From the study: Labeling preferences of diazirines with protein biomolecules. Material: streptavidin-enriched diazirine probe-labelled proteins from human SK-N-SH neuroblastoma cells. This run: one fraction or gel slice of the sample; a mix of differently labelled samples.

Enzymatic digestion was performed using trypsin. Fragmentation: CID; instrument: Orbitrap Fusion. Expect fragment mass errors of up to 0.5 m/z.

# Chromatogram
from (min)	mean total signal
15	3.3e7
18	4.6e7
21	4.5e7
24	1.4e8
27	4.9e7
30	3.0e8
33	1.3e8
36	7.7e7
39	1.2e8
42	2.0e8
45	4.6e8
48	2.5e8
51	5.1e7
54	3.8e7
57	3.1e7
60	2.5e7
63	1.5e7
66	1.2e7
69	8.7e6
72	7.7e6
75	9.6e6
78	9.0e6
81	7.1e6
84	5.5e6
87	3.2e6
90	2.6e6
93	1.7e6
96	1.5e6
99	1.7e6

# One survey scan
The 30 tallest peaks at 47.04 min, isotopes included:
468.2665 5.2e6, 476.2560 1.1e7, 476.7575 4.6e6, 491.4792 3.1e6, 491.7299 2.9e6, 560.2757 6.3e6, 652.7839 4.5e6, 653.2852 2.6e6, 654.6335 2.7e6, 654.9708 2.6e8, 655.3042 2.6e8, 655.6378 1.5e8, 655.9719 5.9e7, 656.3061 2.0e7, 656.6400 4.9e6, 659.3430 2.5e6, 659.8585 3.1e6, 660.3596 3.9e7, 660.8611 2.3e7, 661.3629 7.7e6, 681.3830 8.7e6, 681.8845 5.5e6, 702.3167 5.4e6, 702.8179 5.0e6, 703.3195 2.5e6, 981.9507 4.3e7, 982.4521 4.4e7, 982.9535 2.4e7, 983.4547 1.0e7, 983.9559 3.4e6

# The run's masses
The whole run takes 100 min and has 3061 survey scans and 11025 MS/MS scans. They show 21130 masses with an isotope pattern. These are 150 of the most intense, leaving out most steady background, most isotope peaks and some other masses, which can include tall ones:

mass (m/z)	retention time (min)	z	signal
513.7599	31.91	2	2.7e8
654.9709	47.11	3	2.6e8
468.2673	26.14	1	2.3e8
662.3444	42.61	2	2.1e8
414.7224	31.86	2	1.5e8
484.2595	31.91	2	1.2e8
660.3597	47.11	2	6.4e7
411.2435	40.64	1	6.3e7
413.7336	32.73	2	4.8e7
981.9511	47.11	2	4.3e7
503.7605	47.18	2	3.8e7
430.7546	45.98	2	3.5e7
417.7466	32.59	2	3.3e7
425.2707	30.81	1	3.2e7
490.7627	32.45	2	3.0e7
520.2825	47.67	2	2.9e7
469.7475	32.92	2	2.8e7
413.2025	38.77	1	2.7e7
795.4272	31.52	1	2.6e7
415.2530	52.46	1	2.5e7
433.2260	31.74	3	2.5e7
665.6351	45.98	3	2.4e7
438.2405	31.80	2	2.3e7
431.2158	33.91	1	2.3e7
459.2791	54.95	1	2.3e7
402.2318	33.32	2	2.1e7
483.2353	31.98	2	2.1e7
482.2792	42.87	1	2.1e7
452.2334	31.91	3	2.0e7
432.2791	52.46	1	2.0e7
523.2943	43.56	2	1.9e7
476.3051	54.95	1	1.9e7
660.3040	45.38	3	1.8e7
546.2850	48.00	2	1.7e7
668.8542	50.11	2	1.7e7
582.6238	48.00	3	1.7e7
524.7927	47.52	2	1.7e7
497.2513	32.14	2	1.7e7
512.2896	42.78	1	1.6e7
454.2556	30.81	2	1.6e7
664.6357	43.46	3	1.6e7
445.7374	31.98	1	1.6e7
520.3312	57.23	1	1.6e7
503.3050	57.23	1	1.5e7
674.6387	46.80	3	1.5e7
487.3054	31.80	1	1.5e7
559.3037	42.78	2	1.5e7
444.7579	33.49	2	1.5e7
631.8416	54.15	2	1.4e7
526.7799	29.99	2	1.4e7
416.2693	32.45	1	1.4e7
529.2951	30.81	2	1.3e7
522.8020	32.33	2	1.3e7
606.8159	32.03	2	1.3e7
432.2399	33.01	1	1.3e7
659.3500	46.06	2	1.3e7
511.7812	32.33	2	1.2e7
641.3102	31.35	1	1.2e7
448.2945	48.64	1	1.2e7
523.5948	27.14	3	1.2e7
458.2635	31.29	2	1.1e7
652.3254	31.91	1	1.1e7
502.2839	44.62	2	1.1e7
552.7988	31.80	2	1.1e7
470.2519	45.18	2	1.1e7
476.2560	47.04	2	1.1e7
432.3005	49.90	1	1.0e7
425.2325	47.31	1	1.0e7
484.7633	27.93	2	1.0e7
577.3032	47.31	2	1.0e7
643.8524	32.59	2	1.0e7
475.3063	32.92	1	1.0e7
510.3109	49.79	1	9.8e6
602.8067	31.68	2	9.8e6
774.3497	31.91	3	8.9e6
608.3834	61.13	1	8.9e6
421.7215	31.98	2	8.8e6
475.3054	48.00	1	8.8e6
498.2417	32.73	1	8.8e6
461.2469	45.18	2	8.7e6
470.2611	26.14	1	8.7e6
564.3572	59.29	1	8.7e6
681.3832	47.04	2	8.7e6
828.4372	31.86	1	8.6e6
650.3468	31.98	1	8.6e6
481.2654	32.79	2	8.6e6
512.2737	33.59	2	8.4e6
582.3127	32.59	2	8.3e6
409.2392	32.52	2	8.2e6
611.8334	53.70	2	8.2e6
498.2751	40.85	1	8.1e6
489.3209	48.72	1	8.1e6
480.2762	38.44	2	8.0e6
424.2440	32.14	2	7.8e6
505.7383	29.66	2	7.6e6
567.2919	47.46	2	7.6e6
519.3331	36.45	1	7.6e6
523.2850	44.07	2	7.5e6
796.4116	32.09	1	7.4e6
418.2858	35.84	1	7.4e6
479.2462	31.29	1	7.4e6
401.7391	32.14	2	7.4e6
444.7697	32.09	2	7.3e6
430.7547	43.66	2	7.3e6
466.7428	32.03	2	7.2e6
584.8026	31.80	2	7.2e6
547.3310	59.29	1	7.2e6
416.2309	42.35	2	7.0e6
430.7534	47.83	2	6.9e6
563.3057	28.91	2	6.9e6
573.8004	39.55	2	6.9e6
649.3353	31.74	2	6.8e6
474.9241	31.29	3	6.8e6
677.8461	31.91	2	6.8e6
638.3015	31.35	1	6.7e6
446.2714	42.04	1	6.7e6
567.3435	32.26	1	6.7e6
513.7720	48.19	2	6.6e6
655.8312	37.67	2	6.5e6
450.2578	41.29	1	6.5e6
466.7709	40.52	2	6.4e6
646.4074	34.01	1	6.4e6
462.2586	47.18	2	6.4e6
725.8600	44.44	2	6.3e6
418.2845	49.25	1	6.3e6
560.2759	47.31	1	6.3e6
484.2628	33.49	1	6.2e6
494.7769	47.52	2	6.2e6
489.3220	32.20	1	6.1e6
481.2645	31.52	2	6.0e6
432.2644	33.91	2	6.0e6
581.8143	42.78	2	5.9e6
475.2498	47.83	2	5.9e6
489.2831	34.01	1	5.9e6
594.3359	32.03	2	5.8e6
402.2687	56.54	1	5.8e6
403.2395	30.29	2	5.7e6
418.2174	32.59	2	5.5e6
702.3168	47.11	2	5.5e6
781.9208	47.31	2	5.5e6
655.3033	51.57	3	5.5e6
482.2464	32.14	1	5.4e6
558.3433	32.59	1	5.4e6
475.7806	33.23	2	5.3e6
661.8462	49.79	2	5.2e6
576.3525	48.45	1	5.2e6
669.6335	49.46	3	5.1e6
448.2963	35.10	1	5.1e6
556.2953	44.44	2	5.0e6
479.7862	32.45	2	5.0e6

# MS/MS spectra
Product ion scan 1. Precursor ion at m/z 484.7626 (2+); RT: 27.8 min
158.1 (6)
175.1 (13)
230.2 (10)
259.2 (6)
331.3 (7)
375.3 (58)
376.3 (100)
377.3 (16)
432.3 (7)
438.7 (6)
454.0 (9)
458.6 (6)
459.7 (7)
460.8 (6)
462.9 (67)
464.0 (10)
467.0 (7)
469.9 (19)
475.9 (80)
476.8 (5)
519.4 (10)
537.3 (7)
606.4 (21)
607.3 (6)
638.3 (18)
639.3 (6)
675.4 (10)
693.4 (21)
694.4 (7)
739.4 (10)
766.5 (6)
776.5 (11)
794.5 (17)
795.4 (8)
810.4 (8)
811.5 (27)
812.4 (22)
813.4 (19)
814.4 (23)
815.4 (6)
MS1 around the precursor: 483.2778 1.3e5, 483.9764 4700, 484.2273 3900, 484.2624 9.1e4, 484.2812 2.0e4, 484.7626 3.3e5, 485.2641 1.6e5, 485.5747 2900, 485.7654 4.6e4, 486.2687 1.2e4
Labelled peaks:
y1-NH3+: 158.1
y1+: 175.1
y2-NH3+: 259.2
b1+: 331.3
p-H2O++: 475.9
b3+: 519.4
y5+: 537.3
b4+: 606.4
b4+ 13C: 607.3
y6+: 638.3
y6+ 13C: 639.3
b5-H2O+: 675.4
b5+: 693.4
b5+ 13C: 694.4
a6+: 766.5
b6-H2O+: 776.5
b6+: 794.5
b6+ 13C: 795.4
Peptide: (tmt)-TTSSSTR
Estimated probability: 0.99
Not ruled out: none found
Source protein: Keratin, type II cytoskeletal 1 (KRT1, P04264) (or a close relative), a common contaminant

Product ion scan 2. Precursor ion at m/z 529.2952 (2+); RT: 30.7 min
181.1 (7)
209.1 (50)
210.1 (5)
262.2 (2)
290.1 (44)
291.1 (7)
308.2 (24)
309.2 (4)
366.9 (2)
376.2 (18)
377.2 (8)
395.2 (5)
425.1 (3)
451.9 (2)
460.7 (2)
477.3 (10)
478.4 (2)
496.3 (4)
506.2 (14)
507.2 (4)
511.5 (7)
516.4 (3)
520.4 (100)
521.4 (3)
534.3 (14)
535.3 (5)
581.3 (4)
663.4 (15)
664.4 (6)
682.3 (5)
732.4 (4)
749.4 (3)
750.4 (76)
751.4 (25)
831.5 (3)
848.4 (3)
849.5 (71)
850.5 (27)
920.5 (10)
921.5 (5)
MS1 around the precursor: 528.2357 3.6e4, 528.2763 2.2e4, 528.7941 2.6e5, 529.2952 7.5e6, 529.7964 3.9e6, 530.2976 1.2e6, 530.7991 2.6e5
Labelled peaks:
a2+: 181.1
b2+: 209.1
b3-H2O+: 290.1
b3+: 308.2
y1+: 376.2
b4+: 395.2
y6++: 425.1
y7++: 460.7
y2+: 477.3
y2+ 13C: 478.4
a5+: 496.3
b5-H2O+: 506.2
y3-H2O+: 516.4
p-H2O++: 520.4
y3+: 534.3
y3+ 13C: 535.3
b6+: 581.3
y4+: 663.4
b7+: 682.3
y5-H2O+: 732.4
y5+: 750.4
y5+ 13C: 751.4
y6-H2O+: 831.5
y6+: 849.5
y6+ 13C: 850.5
y7+: 920.5
y7+ 13C: 921.5
Peptide: HAVSEGTK(tmt)
Estimated probability: 0.99
Not ruled out: none found
Source protein: Histone H2B type 1-L (H2BC13, Q99880) (or a close relative)

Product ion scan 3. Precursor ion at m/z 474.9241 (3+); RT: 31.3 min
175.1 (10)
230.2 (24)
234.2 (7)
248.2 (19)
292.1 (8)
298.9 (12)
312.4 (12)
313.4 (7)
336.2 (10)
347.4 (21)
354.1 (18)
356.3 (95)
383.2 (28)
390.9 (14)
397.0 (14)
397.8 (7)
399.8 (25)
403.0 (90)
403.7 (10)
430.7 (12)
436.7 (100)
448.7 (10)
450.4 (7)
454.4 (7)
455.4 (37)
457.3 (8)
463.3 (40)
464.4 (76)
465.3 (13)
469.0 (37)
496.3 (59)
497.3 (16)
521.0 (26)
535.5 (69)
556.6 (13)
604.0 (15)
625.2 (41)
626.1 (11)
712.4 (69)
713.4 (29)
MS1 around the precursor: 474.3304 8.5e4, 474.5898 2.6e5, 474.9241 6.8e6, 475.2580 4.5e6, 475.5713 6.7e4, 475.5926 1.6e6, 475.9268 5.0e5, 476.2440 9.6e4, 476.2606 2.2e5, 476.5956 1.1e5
Labelled peaks:
y1+: 175.1
b3-H2O+: 336.2
b3+: 354.1
b4++: 356.3
y3+: 383.2
b5-H2O++: 390.9
b5++: 399.8
y8+++: 403.0
y9+++: 436.7
b6-H2O++: 455.4
b6++: 464.4
p-H2O+++: 469.0
y4+: 496.3
y4+ 13C: 497.3
b7++: 521.0
y7++: 535.5
b8++: 556.6
y8++: 604.0
b9++: 625.2
y6+: 712.4
y6+ 13C: 713.4
Peptide: DTHK(tmt)SEIAHR
Estimated probability: 0.99
Not ruled out: none found
Source protein: Albumin (ALB, P02769, Bos taurus), a common contaminant

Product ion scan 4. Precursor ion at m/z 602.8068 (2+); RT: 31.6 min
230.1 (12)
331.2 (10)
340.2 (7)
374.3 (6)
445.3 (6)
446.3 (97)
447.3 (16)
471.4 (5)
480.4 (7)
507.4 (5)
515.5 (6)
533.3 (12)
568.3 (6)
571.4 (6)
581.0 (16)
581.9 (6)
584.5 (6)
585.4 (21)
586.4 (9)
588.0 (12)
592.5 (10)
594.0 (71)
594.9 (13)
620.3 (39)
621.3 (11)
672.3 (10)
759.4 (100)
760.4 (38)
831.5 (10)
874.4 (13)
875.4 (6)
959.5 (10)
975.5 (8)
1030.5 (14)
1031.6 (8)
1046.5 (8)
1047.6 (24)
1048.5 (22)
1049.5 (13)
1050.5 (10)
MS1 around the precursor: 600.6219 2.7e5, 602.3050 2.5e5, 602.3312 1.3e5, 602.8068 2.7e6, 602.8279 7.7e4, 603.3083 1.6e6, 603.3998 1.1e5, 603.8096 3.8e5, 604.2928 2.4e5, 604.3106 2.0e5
Labelled peaks:
b1+: 331.2
y3+: 374.3
b2+: 446.3
b2+ 13C: 447.3
b3+: 533.3
y5-NH3+: 568.3
y5+: 585.4
y5+ 13C: 586.4
p-H2O++: 594.0
b4+: 620.3
b4+ 13C: 621.3
y6+: 672.3
y7+: 759.4
y7+ 13C: 760.4
b6+: 831.5
y8+: 874.4
y8+ 13C: 875.4
b7+: 959.5
b8+: 1030.5
b8+ 13C: 1031.6
Peptide: (tmt)-TDSSPNQAR
Estimated probability: 0.99
Not ruled out: none found
Source protein: Polypyrimidine tract-binding protein 1 (PTBP1, P26599)

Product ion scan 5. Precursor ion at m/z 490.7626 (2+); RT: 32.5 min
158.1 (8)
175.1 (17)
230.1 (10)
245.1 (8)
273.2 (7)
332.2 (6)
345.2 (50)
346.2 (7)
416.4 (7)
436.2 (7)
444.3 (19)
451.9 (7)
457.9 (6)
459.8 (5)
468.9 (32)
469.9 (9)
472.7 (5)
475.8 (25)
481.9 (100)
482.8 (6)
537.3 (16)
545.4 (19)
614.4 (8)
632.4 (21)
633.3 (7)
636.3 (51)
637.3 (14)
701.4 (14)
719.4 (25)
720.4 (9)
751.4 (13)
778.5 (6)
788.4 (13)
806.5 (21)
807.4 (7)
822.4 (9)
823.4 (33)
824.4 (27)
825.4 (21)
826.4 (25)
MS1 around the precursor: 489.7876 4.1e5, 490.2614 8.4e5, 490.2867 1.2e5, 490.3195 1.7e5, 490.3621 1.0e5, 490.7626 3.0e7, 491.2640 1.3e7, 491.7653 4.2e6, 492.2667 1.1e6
Labelled peaks:
y1-NH3+: 158.1
y1+: 175.1
y2-NH3+: 245.1
y3-NH3+: 332.2
b1+: 345.2
a2+: 416.4
y4+: 436.2
b2+: 444.3
p-H2O++: 481.9
y5+: 537.3
b3+: 545.4
b4-H2O+: 614.4
b4+: 632.4
b4+ 13C: 633.3
y6+: 636.3
y6+ 13C: 637.3
b5-H2O+: 701.4
b5+: 719.4
b5+ 13C: 720.4
b6-H2O+: 788.4
b6+: 806.5
b6+ 13C: 807.4
Peptide: (tmt)-DVTSSSR
Estimated probability: 0.99
Not ruled out: none found
Source protein: Keratin, type I cytoskeletal 14 (KRT14, P02533) (or a close relative), a common contaminant

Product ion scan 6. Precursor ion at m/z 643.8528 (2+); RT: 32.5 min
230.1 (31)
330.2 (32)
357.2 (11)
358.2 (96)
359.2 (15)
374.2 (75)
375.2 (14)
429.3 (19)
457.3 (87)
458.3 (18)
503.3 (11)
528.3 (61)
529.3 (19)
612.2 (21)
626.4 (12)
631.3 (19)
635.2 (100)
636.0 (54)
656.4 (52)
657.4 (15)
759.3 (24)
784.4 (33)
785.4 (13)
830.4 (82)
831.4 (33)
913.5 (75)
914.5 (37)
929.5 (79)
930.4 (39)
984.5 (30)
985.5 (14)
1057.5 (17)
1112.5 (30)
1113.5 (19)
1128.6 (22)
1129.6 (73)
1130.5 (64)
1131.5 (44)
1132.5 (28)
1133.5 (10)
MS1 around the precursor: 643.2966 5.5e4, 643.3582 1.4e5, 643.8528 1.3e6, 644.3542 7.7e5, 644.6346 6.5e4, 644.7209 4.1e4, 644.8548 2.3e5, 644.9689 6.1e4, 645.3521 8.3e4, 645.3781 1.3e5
Labelled peaks:
a1+: 330.2
y3-NH3+: 357.2
b1+: 358.2
b1+ 13C: 359.2
y3+: 374.2
y3+ 13C: 375.2
a2+: 429.3
b2+: 457.3
b2+ 13C: 458.3
y4+: 503.3
b3+: 528.3
b3+ 13C: 529.3
y5+: 631.3
p-H2O++: 635.2
b4+: 656.4
b4+ 13C: 657.4
y6+: 759.3
b5+: 784.4
b5+ 13C: 785.4
y7+: 830.4
y7+ 13C: 831.4
b6+: 913.5
b6+ 13C: 914.5
y8+: 929.5
y8+ 13C: 930.4
b7+: 984.5
b7+ 13C: 985.5
b8+: 1112.5
b8+ 13C: 1113.5
Peptide: (tmt)-QVAQQEAQR
Estimated probability: 0.99
Not ruled out: none found
Source protein: Prohibitin-2 (PHB2, Q99623)

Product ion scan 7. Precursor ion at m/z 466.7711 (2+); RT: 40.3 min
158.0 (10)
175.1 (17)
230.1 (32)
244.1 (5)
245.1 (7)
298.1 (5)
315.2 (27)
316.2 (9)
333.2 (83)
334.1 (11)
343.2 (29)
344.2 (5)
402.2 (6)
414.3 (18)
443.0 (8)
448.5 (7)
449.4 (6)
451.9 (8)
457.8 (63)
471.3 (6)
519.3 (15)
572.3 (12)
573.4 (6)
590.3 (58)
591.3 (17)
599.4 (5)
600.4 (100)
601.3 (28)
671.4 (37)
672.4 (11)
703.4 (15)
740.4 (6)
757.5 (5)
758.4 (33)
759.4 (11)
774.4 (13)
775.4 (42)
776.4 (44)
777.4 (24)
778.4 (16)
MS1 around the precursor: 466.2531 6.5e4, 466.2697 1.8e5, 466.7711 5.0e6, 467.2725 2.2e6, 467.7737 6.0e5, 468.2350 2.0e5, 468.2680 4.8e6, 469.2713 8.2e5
Labelled peaks:
y1-NH3+: 158.0
y1+: 175.1
y2-H2O+: 244.1
y2-NH3+: 245.1
a1+: 315.2
y3+: 333.2
b1+: 343.2
b2+: 414.3
p-H2O++: 457.8
b3+: 471.3
y5+: 519.3
y6-H2O+ or a4+: 572.3
y6+: 590.3
y6+ 13C: 591.3
b4+: 600.4
b4+ 13C: 601.3
b5+: 671.4
b5+ 13C: 672.4
b6-H2O+: 740.4
b6+: 758.4
b6+ 13C: 759.4
Peptide: (tmt)-IAGEASR
Estimated probability: 0.99
Not ruled out: none found
Source protein: Histone H2B type 1-D (H2BC5, P58876) (or a close relative)

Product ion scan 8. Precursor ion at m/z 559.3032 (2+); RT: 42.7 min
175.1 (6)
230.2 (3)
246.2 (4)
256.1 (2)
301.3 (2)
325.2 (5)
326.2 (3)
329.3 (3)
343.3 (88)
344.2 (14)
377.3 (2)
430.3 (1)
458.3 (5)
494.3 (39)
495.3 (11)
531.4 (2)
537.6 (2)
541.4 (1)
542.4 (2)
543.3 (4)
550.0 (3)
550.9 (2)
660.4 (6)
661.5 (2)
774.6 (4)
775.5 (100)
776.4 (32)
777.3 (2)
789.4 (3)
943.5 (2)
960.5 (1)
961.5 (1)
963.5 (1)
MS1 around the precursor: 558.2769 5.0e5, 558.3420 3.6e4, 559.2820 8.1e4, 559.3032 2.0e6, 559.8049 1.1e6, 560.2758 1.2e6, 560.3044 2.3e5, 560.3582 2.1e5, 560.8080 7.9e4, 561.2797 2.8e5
Labelled peaks:
y1+: 175.1
y2+: 246.2
a1+: 301.3
y3-H2O+: 325.2
b1+: 329.3
y3+: 343.3
b2+: 430.3
y4+: 458.3
b3+: 531.4
b4+: 660.4
b4+ 13C: 661.5
b5+: 775.5
b5+ 13C: 776.4
y7+: 789.4
b7+: 943.5
Peptide: (tmt)-VTTEDPAR
Estimated probability: 0.99
Not ruled out: none found
Source protein: Pyruvate carboxylase, mitochondrial (PC, P11498)

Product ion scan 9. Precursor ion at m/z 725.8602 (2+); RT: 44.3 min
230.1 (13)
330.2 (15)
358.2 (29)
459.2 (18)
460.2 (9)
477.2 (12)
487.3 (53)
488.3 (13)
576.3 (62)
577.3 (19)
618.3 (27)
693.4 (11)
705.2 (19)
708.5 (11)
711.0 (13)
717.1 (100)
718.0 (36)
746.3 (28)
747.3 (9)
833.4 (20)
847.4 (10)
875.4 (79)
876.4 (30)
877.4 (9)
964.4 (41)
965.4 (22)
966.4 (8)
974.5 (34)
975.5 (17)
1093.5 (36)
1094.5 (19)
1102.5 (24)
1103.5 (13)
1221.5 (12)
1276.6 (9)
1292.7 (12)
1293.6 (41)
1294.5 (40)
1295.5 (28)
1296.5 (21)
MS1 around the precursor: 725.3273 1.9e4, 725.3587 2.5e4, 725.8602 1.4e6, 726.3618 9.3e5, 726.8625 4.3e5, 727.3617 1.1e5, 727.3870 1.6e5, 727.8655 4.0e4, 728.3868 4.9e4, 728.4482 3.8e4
Labelled peaks:
a1+: 330.2
b1+: 358.2
a2+ or y4-H2O+: 459.2
y4+: 477.2
b2+: 487.3
b2+ 13C: 488.3
y5+: 576.3
y5+ 13C: 577.3
b3+: 618.3
p-H2O++: 717.1
b4+: 746.3
b4+ 13C: 747.3
y7+: 833.4
a5+: 847.4
b5+: 875.4
b5+ 13C: 876.4
y8+: 964.4
y8+ 13C: 965.4
b6+: 974.5
b6+ 13C: 975.5
y9+: 1093.5
y9+ 13C: 1094.5
b7+: 1102.5
b7+ 13C: 1103.5
b9+: 1276.6
Peptide: (tmt)-QEMQEVQSSR
Estimated probability: 0.99
Not ruled out: none found
Source protein: Heterogeneous nuclear ribonucleoproteins A2/B1 (HNRNPA2B1, P22626)

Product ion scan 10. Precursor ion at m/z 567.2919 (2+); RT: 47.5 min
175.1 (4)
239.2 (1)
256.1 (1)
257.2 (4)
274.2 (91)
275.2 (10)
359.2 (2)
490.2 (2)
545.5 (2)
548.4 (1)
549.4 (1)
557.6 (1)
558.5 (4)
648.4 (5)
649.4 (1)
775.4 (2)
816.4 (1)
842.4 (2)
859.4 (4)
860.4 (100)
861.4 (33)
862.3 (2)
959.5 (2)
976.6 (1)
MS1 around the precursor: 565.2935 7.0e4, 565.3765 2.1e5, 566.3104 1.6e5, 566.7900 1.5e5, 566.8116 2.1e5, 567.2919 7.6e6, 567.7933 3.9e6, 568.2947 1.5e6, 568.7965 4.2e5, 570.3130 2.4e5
Labelled peaks:
y1+: 175.1
y2-NH3+: 257.2
y2+: 274.2
b1+: 359.2
p-H2O++: 558.5
b4+: 648.4
b4+ 13C: 649.4
b6-H2O+: 842.4
b6+: 860.4
b6+ 13C: 861.4
b7+: 959.5
Peptide: (tmt)-EMGTPDVR
Estimated probability: 0.99
Not ruled out: none found
Source protein: Large ribosomal subunit protein eL31 (RPL31, P62899)

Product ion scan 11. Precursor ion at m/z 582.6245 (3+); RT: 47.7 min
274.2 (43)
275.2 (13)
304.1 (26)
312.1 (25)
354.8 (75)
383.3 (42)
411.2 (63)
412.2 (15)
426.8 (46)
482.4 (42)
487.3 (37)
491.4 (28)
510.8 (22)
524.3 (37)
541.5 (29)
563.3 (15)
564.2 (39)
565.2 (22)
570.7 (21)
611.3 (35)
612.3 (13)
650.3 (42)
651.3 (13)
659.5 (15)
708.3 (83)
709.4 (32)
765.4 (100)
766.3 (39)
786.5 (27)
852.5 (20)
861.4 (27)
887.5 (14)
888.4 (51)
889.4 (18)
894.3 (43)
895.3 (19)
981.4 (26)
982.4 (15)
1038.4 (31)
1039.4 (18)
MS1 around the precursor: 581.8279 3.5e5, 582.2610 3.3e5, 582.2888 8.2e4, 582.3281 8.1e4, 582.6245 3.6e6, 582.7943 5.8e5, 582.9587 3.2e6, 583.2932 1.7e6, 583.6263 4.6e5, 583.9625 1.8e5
Labelled peaks:
y2+: 312.1
y6++: 354.8
y7++: 383.3
y3+: 411.2
y3+ 13C: 412.2
y8++: 426.8
b6-H2O++ or y9-H2O++: 482.4
b2+: 487.3
y9++ or b6++: 491.4
b7-H2O++: 510.8
y4+: 524.3
y5+: 611.3
y5+ 13C: 612.3
b3+: 650.3
b3+ 13C: 651.3
b10-H2O++: 659.5
y6+: 708.3
y6+ 13C: 709.4
y7+ or b4+: 765.4
b12++: 786.5
y8+: 852.5
b5+: 894.3
b5+ 13C: 895.3
b6+ or y9+: 981.4
b7+: 1038.4
b7+ 13C: 1039.4
Peptide: (tmt)-QEYDESGPSIVHR
Estimated probability: 0.99
Not ruled out: none found
Source protein: Actin, cytoplasmic 2 (ACTG1, P63261) (or a close relative)

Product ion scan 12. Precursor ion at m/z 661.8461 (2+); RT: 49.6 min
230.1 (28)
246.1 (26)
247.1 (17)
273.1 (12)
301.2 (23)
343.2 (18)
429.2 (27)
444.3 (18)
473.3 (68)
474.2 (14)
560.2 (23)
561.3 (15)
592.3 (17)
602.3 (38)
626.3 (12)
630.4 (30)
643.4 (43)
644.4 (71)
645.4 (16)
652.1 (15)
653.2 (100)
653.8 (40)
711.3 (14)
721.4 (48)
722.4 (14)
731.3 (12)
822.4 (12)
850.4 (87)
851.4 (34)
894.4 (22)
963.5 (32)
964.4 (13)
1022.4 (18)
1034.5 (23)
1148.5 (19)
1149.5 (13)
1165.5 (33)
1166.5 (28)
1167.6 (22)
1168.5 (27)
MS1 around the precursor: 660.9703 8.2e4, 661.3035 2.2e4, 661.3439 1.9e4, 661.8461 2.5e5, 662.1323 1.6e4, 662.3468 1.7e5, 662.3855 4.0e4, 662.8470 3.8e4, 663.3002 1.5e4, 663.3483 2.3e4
Labelled peaks:
a1+: 273.1
b1+: 301.2
y3-NH3+: 343.2
b2+: 429.2
y4+: 473.3
y4+ 13C: 474.2
b3+: 592.3
y5+: 602.3
p-H2O++: 653.2
p-NH3++: 653.8
b4+: 721.4
b4+ 13C: 722.4
y6+: 731.3
a5+: 822.4
b5+: 850.4
b5+ 13C: 851.4
y7+: 894.4
b6+: 963.5
b6+ 13C: 964.4
y8+: 1022.4
b7+: 1034.5
b8+: 1148.5
b8+ 13C: 1149.5
Peptide: (tmt)-AQYEEIANR
Estimated probability: 0.99
Not ruled out: none found
Source protein: Keratin, type II cytoskeletal 5 (KRT5, P13647) (or a close relative), a common contaminant

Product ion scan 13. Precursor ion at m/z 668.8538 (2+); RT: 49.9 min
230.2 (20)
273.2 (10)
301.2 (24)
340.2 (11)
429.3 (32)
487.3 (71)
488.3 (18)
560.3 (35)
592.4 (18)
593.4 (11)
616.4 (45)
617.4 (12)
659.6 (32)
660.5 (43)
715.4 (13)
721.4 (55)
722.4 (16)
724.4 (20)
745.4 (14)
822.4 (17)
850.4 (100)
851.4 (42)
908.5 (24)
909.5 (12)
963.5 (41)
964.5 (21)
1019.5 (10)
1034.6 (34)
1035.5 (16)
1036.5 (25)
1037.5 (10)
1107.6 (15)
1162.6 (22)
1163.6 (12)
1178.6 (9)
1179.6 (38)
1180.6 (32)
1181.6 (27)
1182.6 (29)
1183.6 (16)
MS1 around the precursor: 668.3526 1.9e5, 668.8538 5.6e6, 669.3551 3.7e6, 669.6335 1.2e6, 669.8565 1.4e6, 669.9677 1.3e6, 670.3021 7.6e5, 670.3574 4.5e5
Labelled peaks:
a1+: 273.2
b1+: 301.2
b2+: 429.3
y4+: 487.3
y4+ 13C: 488.3
b3+: 592.4
y5+: 616.4
y5+ 13C: 617.4
p-H2O++: 659.6
b4+: 721.4
b4+ 13C: 722.4
y6+: 745.4
a5+: 822.4
b5+: 850.4
b5+ 13C: 851.4
y7+: 908.5
y7+ 13C: 909.5
b6+: 963.5
b6+ 13C: 964.5
y8-NH3+: 1019.5
b7+: 1034.6
b7+ 13C: 1035.5
y8+: 1036.5
y8+ 13C: 1037.5
b8+: 1162.6
b8+ 13C: 1163.6
Peptide: (tmt)-AQYEEIAQR
Estimated probability: 0.99
Not ruled out: none found
Source protein: Keratin, type II cytoskeletal 2 epidermal (KRT2, P35908) (or a close relative), a common contaminant

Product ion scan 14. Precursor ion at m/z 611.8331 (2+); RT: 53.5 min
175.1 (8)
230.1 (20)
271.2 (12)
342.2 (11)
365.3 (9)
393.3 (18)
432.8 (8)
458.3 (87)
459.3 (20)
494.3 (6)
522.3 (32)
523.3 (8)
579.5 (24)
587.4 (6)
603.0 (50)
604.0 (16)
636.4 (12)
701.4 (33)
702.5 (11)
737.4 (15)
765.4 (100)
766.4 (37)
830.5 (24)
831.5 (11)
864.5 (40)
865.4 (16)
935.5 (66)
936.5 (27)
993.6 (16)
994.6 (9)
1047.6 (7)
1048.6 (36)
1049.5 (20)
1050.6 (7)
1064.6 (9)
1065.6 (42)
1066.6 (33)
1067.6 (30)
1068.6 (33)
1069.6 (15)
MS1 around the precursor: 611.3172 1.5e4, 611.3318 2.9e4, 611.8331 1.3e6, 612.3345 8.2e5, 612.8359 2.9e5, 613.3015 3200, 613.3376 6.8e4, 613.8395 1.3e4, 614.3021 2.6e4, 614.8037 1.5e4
Labelled peaks:
y1+: 175.1
y4++: 230.1
y2-NH3+: 271.2
y3-NH3+ or y6-H2O++: 342.2
a1+: 365.3
b1+: 393.3
y4+: 458.3
y4+ 13C: 459.3
a2+: 494.3
b2+: 522.3
b2+ 13C: 523.3
y5+: 587.4
p-H2O++: 603.0
b3+: 636.4
y6+: 701.4
y6+ 13C: 702.5
a4+: 737.4
b4+: 765.4
b4+ 13C: 766.4
y7+: 830.5
y7+ 13C: 831.5
b5+: 864.5
b5+ 13C: 865.4
b6+: 935.5
b6+ 13C: 936.5
b7+: 1048.6
b7+ 13C: 1049.5
Peptide: (tmt)-YENEVALR
Estimated probability: 0.99
Not ruled out: none found
Source protein: Keratin, type I cytoskeletal 10 (KRT10, P13645) (or a close relative), a common contaminant

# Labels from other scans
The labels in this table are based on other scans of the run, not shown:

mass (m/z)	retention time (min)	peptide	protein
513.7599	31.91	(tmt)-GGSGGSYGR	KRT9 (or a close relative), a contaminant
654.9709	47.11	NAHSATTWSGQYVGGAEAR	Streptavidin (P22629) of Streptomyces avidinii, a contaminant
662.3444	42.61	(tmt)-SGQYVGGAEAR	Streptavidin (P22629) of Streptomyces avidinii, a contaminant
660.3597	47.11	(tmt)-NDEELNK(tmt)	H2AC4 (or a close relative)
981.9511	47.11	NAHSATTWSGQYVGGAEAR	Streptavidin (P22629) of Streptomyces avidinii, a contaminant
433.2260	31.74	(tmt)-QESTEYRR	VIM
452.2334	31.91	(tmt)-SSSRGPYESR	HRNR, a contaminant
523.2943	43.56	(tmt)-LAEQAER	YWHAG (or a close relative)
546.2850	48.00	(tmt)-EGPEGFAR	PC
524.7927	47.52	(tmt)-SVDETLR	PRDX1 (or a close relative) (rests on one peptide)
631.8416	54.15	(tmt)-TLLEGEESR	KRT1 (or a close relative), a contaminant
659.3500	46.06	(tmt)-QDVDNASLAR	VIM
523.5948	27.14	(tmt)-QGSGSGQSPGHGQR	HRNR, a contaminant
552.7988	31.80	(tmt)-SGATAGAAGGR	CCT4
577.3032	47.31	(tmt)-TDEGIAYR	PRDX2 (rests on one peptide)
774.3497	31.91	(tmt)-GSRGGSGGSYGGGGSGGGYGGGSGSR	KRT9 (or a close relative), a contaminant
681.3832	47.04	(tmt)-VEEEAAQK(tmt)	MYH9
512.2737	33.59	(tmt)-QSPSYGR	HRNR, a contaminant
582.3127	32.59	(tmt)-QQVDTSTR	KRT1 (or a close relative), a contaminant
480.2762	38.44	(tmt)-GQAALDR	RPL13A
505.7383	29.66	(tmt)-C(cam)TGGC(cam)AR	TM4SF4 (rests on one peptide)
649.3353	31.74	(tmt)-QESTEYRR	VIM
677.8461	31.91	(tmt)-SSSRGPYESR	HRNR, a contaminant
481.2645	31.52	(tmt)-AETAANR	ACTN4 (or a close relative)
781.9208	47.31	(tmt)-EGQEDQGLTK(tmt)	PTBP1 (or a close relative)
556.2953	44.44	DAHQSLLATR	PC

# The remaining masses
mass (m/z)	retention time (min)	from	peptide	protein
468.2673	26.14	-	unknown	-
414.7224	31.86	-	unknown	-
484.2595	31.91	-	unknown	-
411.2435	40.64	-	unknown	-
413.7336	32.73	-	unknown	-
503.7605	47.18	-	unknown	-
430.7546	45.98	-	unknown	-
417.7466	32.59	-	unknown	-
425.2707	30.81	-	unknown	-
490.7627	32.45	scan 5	(tmt)-DVTSSSR	KRT14 (or a close relative), a contaminant
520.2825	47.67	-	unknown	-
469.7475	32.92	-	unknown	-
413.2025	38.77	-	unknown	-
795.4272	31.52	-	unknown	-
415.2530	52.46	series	probably a PEG-type polymer or detergent, one of a series 44.026 Da apart in neutral mass	-
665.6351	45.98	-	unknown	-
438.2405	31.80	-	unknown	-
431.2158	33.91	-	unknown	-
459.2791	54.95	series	probably a PEG-type polymer or detergent, one of a series 44.026 Da apart in neutral mass	-
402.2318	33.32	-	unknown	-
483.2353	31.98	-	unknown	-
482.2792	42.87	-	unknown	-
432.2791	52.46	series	probably a PEG-type polymer or detergent, one of a series 44.026 Da apart in neutral mass	-
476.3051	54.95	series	probably a PEG-type polymer or detergent, one of a series 44.026 Da apart in neutral mass	-
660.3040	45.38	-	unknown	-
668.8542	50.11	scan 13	(tmt)-AQYEEIAQR	KRT2 (or a close relative), a contaminant
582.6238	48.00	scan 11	(tmt)-QEYDESGPSIVHR	ACTG1 (or a close relative)
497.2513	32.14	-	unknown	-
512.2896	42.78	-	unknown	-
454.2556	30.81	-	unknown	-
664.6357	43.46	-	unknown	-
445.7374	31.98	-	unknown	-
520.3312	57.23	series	probably a PEG-type polymer or detergent, one of a series 44.026 Da apart in neutral mass	-
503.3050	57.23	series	probably a PEG-type polymer or detergent, one of a series 44.026 Da apart in neutral mass	-
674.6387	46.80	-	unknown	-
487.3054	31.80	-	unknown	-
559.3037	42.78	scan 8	(tmt)-VTTEDPAR	PC
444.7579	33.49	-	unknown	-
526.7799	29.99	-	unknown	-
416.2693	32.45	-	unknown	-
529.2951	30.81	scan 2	HAVSEGTK(tmt)	H2BC13 (or a close relative)
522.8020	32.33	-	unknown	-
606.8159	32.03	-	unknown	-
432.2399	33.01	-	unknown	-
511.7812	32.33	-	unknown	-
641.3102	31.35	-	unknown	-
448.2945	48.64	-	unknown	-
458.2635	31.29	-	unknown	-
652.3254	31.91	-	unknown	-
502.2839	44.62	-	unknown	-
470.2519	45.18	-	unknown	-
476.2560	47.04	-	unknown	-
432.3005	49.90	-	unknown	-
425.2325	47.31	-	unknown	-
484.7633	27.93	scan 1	(tmt)-TTSSSTR	KRT1 (or a close relative), a contaminant
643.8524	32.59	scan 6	(tmt)-QVAQQEAQR	PHB2
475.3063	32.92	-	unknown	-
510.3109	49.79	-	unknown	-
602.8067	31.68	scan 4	(tmt)-TDSSPNQAR	PTBP1
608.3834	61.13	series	probably a PEG-type polymer or detergent, one of a series 44.026 Da apart in neutral mass	-
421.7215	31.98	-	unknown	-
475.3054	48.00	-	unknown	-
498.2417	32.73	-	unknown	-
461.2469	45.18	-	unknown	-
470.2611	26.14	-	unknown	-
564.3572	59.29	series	probably a PEG-type polymer or detergent, one of a series 44.026 Da apart in neutral mass	-
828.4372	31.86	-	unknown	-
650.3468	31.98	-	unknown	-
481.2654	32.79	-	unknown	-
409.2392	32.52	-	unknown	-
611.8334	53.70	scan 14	(tmt)-YENEVALR	KRT10 (or a close relative), a contaminant
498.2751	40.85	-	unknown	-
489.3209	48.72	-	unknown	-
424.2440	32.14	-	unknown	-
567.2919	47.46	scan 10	(tmt)-EMGTPDVR	RPL31
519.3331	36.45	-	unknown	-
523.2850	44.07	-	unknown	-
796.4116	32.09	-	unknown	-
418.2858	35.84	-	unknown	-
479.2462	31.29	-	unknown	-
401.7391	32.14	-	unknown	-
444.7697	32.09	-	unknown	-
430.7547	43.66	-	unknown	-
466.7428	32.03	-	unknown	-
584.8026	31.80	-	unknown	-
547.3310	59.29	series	probably a PEG-type polymer or detergent, one of a series 44.026 Da apart in neutral mass	-
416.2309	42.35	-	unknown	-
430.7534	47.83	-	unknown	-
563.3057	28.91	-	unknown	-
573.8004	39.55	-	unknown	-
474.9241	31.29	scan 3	DTHK(tmt)SEIAHR	ALB of Bos taurus, a contaminant
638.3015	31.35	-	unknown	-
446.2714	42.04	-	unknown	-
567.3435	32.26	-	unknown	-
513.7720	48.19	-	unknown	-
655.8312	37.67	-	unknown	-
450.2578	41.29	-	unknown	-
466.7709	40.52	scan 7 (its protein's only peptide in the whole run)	(tmt)-IAGEASR	H2BC5 (or a close relative) (rests on one peptide)
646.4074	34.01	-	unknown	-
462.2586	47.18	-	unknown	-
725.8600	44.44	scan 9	(tmt)-QEMQEVQSSR	HNRNPA2B1
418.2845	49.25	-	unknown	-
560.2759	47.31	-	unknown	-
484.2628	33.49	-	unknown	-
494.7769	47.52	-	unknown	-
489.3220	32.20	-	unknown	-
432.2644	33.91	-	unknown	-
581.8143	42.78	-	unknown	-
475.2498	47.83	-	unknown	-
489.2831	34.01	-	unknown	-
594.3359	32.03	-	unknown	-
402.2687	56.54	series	probably a PEG-type polymer or detergent, one of a series 44.026 Da apart in neutral mass	-
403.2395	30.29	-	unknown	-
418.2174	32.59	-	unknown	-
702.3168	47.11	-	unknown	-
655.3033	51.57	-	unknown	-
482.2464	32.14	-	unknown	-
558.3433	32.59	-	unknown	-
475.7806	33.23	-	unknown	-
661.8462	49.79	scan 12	(tmt)-AQYEEIANR	KRT5 (or a close relative), a contaminant
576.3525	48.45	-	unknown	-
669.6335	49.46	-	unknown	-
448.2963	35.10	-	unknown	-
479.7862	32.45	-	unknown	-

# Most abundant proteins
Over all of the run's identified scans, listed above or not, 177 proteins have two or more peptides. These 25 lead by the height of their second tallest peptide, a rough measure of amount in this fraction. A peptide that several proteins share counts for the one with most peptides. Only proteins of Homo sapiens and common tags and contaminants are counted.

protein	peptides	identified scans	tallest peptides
Streptavidin (P22629, Streptomyces avidinii), a common contaminant	8	93	2.6e8 2.1e8 2.7e6
Actin, cytoplasmic 2 (ACTG1, P63261)	10	43	1.0e8 1.7e7 5.7e6
Keratin, type II cytoskeletal 1 (KRT1, P04264), a common contaminant	24	71	1.1e8 1.6e7 1.4e7
Pyruvate carboxylase, mitochondrial (PC, P11498)	12	40	1.7e7 1.5e7 5.0e6
Vimentin (VIM, P08670)	14	40	2.5e7 1.3e7 9.1e5
Hornerin (HRNR, Q86YZ3), a common contaminant	25	78	2.0e7 1.2e7 8.4e6
Keratin, type I cytoskeletal 9 (KRT9, P35527), a common contaminant	21	103	2.7e8 8.9e6 6.5e6
Polypyrimidine tract-binding protein 1 (PTBP1, P26599)	3	5	9.8e6 5.5e6 3.3e5
Keratin, type I cytoskeletal 10 (KRT10, P13645), a common contaminant	22	58	8.2e6 3.6e6 3.1e6
Alpha-actinin-4 (ACTN4, O43707)	4	9	6.0e6 3.5e6 6.8e5
Heterogeneous nuclear ribonucleoproteins A2/B1 (HNRNPA2B1, P22626)	5	10	6.3e6 2.9e6 1.2e6
Large ribosomal subunit protein uL13 (RPL13A, P40429)	4	8	8.0e6 1.8e6 1.3e5
Heat shock cognate 71 kDa protein (HSPA8, P11142)	4	15	2.8e6 1.7e6 2.9e5
Heterogeneous nuclear ribonucleoprotein M (HNRNPM, P52272)	3	6	3.7e6 1.4e6 3.1e5
Protein disulfide-isomerase A6 (PDIA6, Q15084)	2	6	3.6e6 1.4e6
Talin-1 (TLN1, Q9Y490)	4	9	3.0e6 1.3e6 8.8e5
Keratin, type II cytoskeletal 5 (KRT5, P13647), a common contaminant	3	5	5.2e6 1.3e6 2.9e4
Keratin, type II cytoskeletal 2 epidermal (KRT2, P35908), a common contaminant	8	31	1.7e7 1.1e6 1.0e6
Desmoplakin (DSP, P15924)	8	13	1.3e6 1.0e6 8.4e5
Methylcrotonoyl-CoA carboxylase subunit alpha, mitochondrial (MCCC1, Q96RQ3)	6	11	1.5e6 1.0e6 4.6e5
Tubulin beta chain (TUBB, P07437)	3	8	1.1e7 1.0e6 9.5e4
Histone H2B type 1-L (H2BC13, Q99880) (or a close relative)	3	4	1.3e7 1.0e6 2.3e5
Heterogeneous nuclear ribonucleoprotein D0 (HNRNPD, Q14103)	2	5	1.2e6 9.7e5
Fatty acid synthase (FASN, P49327)	3	5	1.1e6 8.4e5 6.1e4
Sarcoplasmic/endoplasmic reticulum calcium ATPase 2 (ATP2A2, P16615)	2	4	1.6e6 8.1e5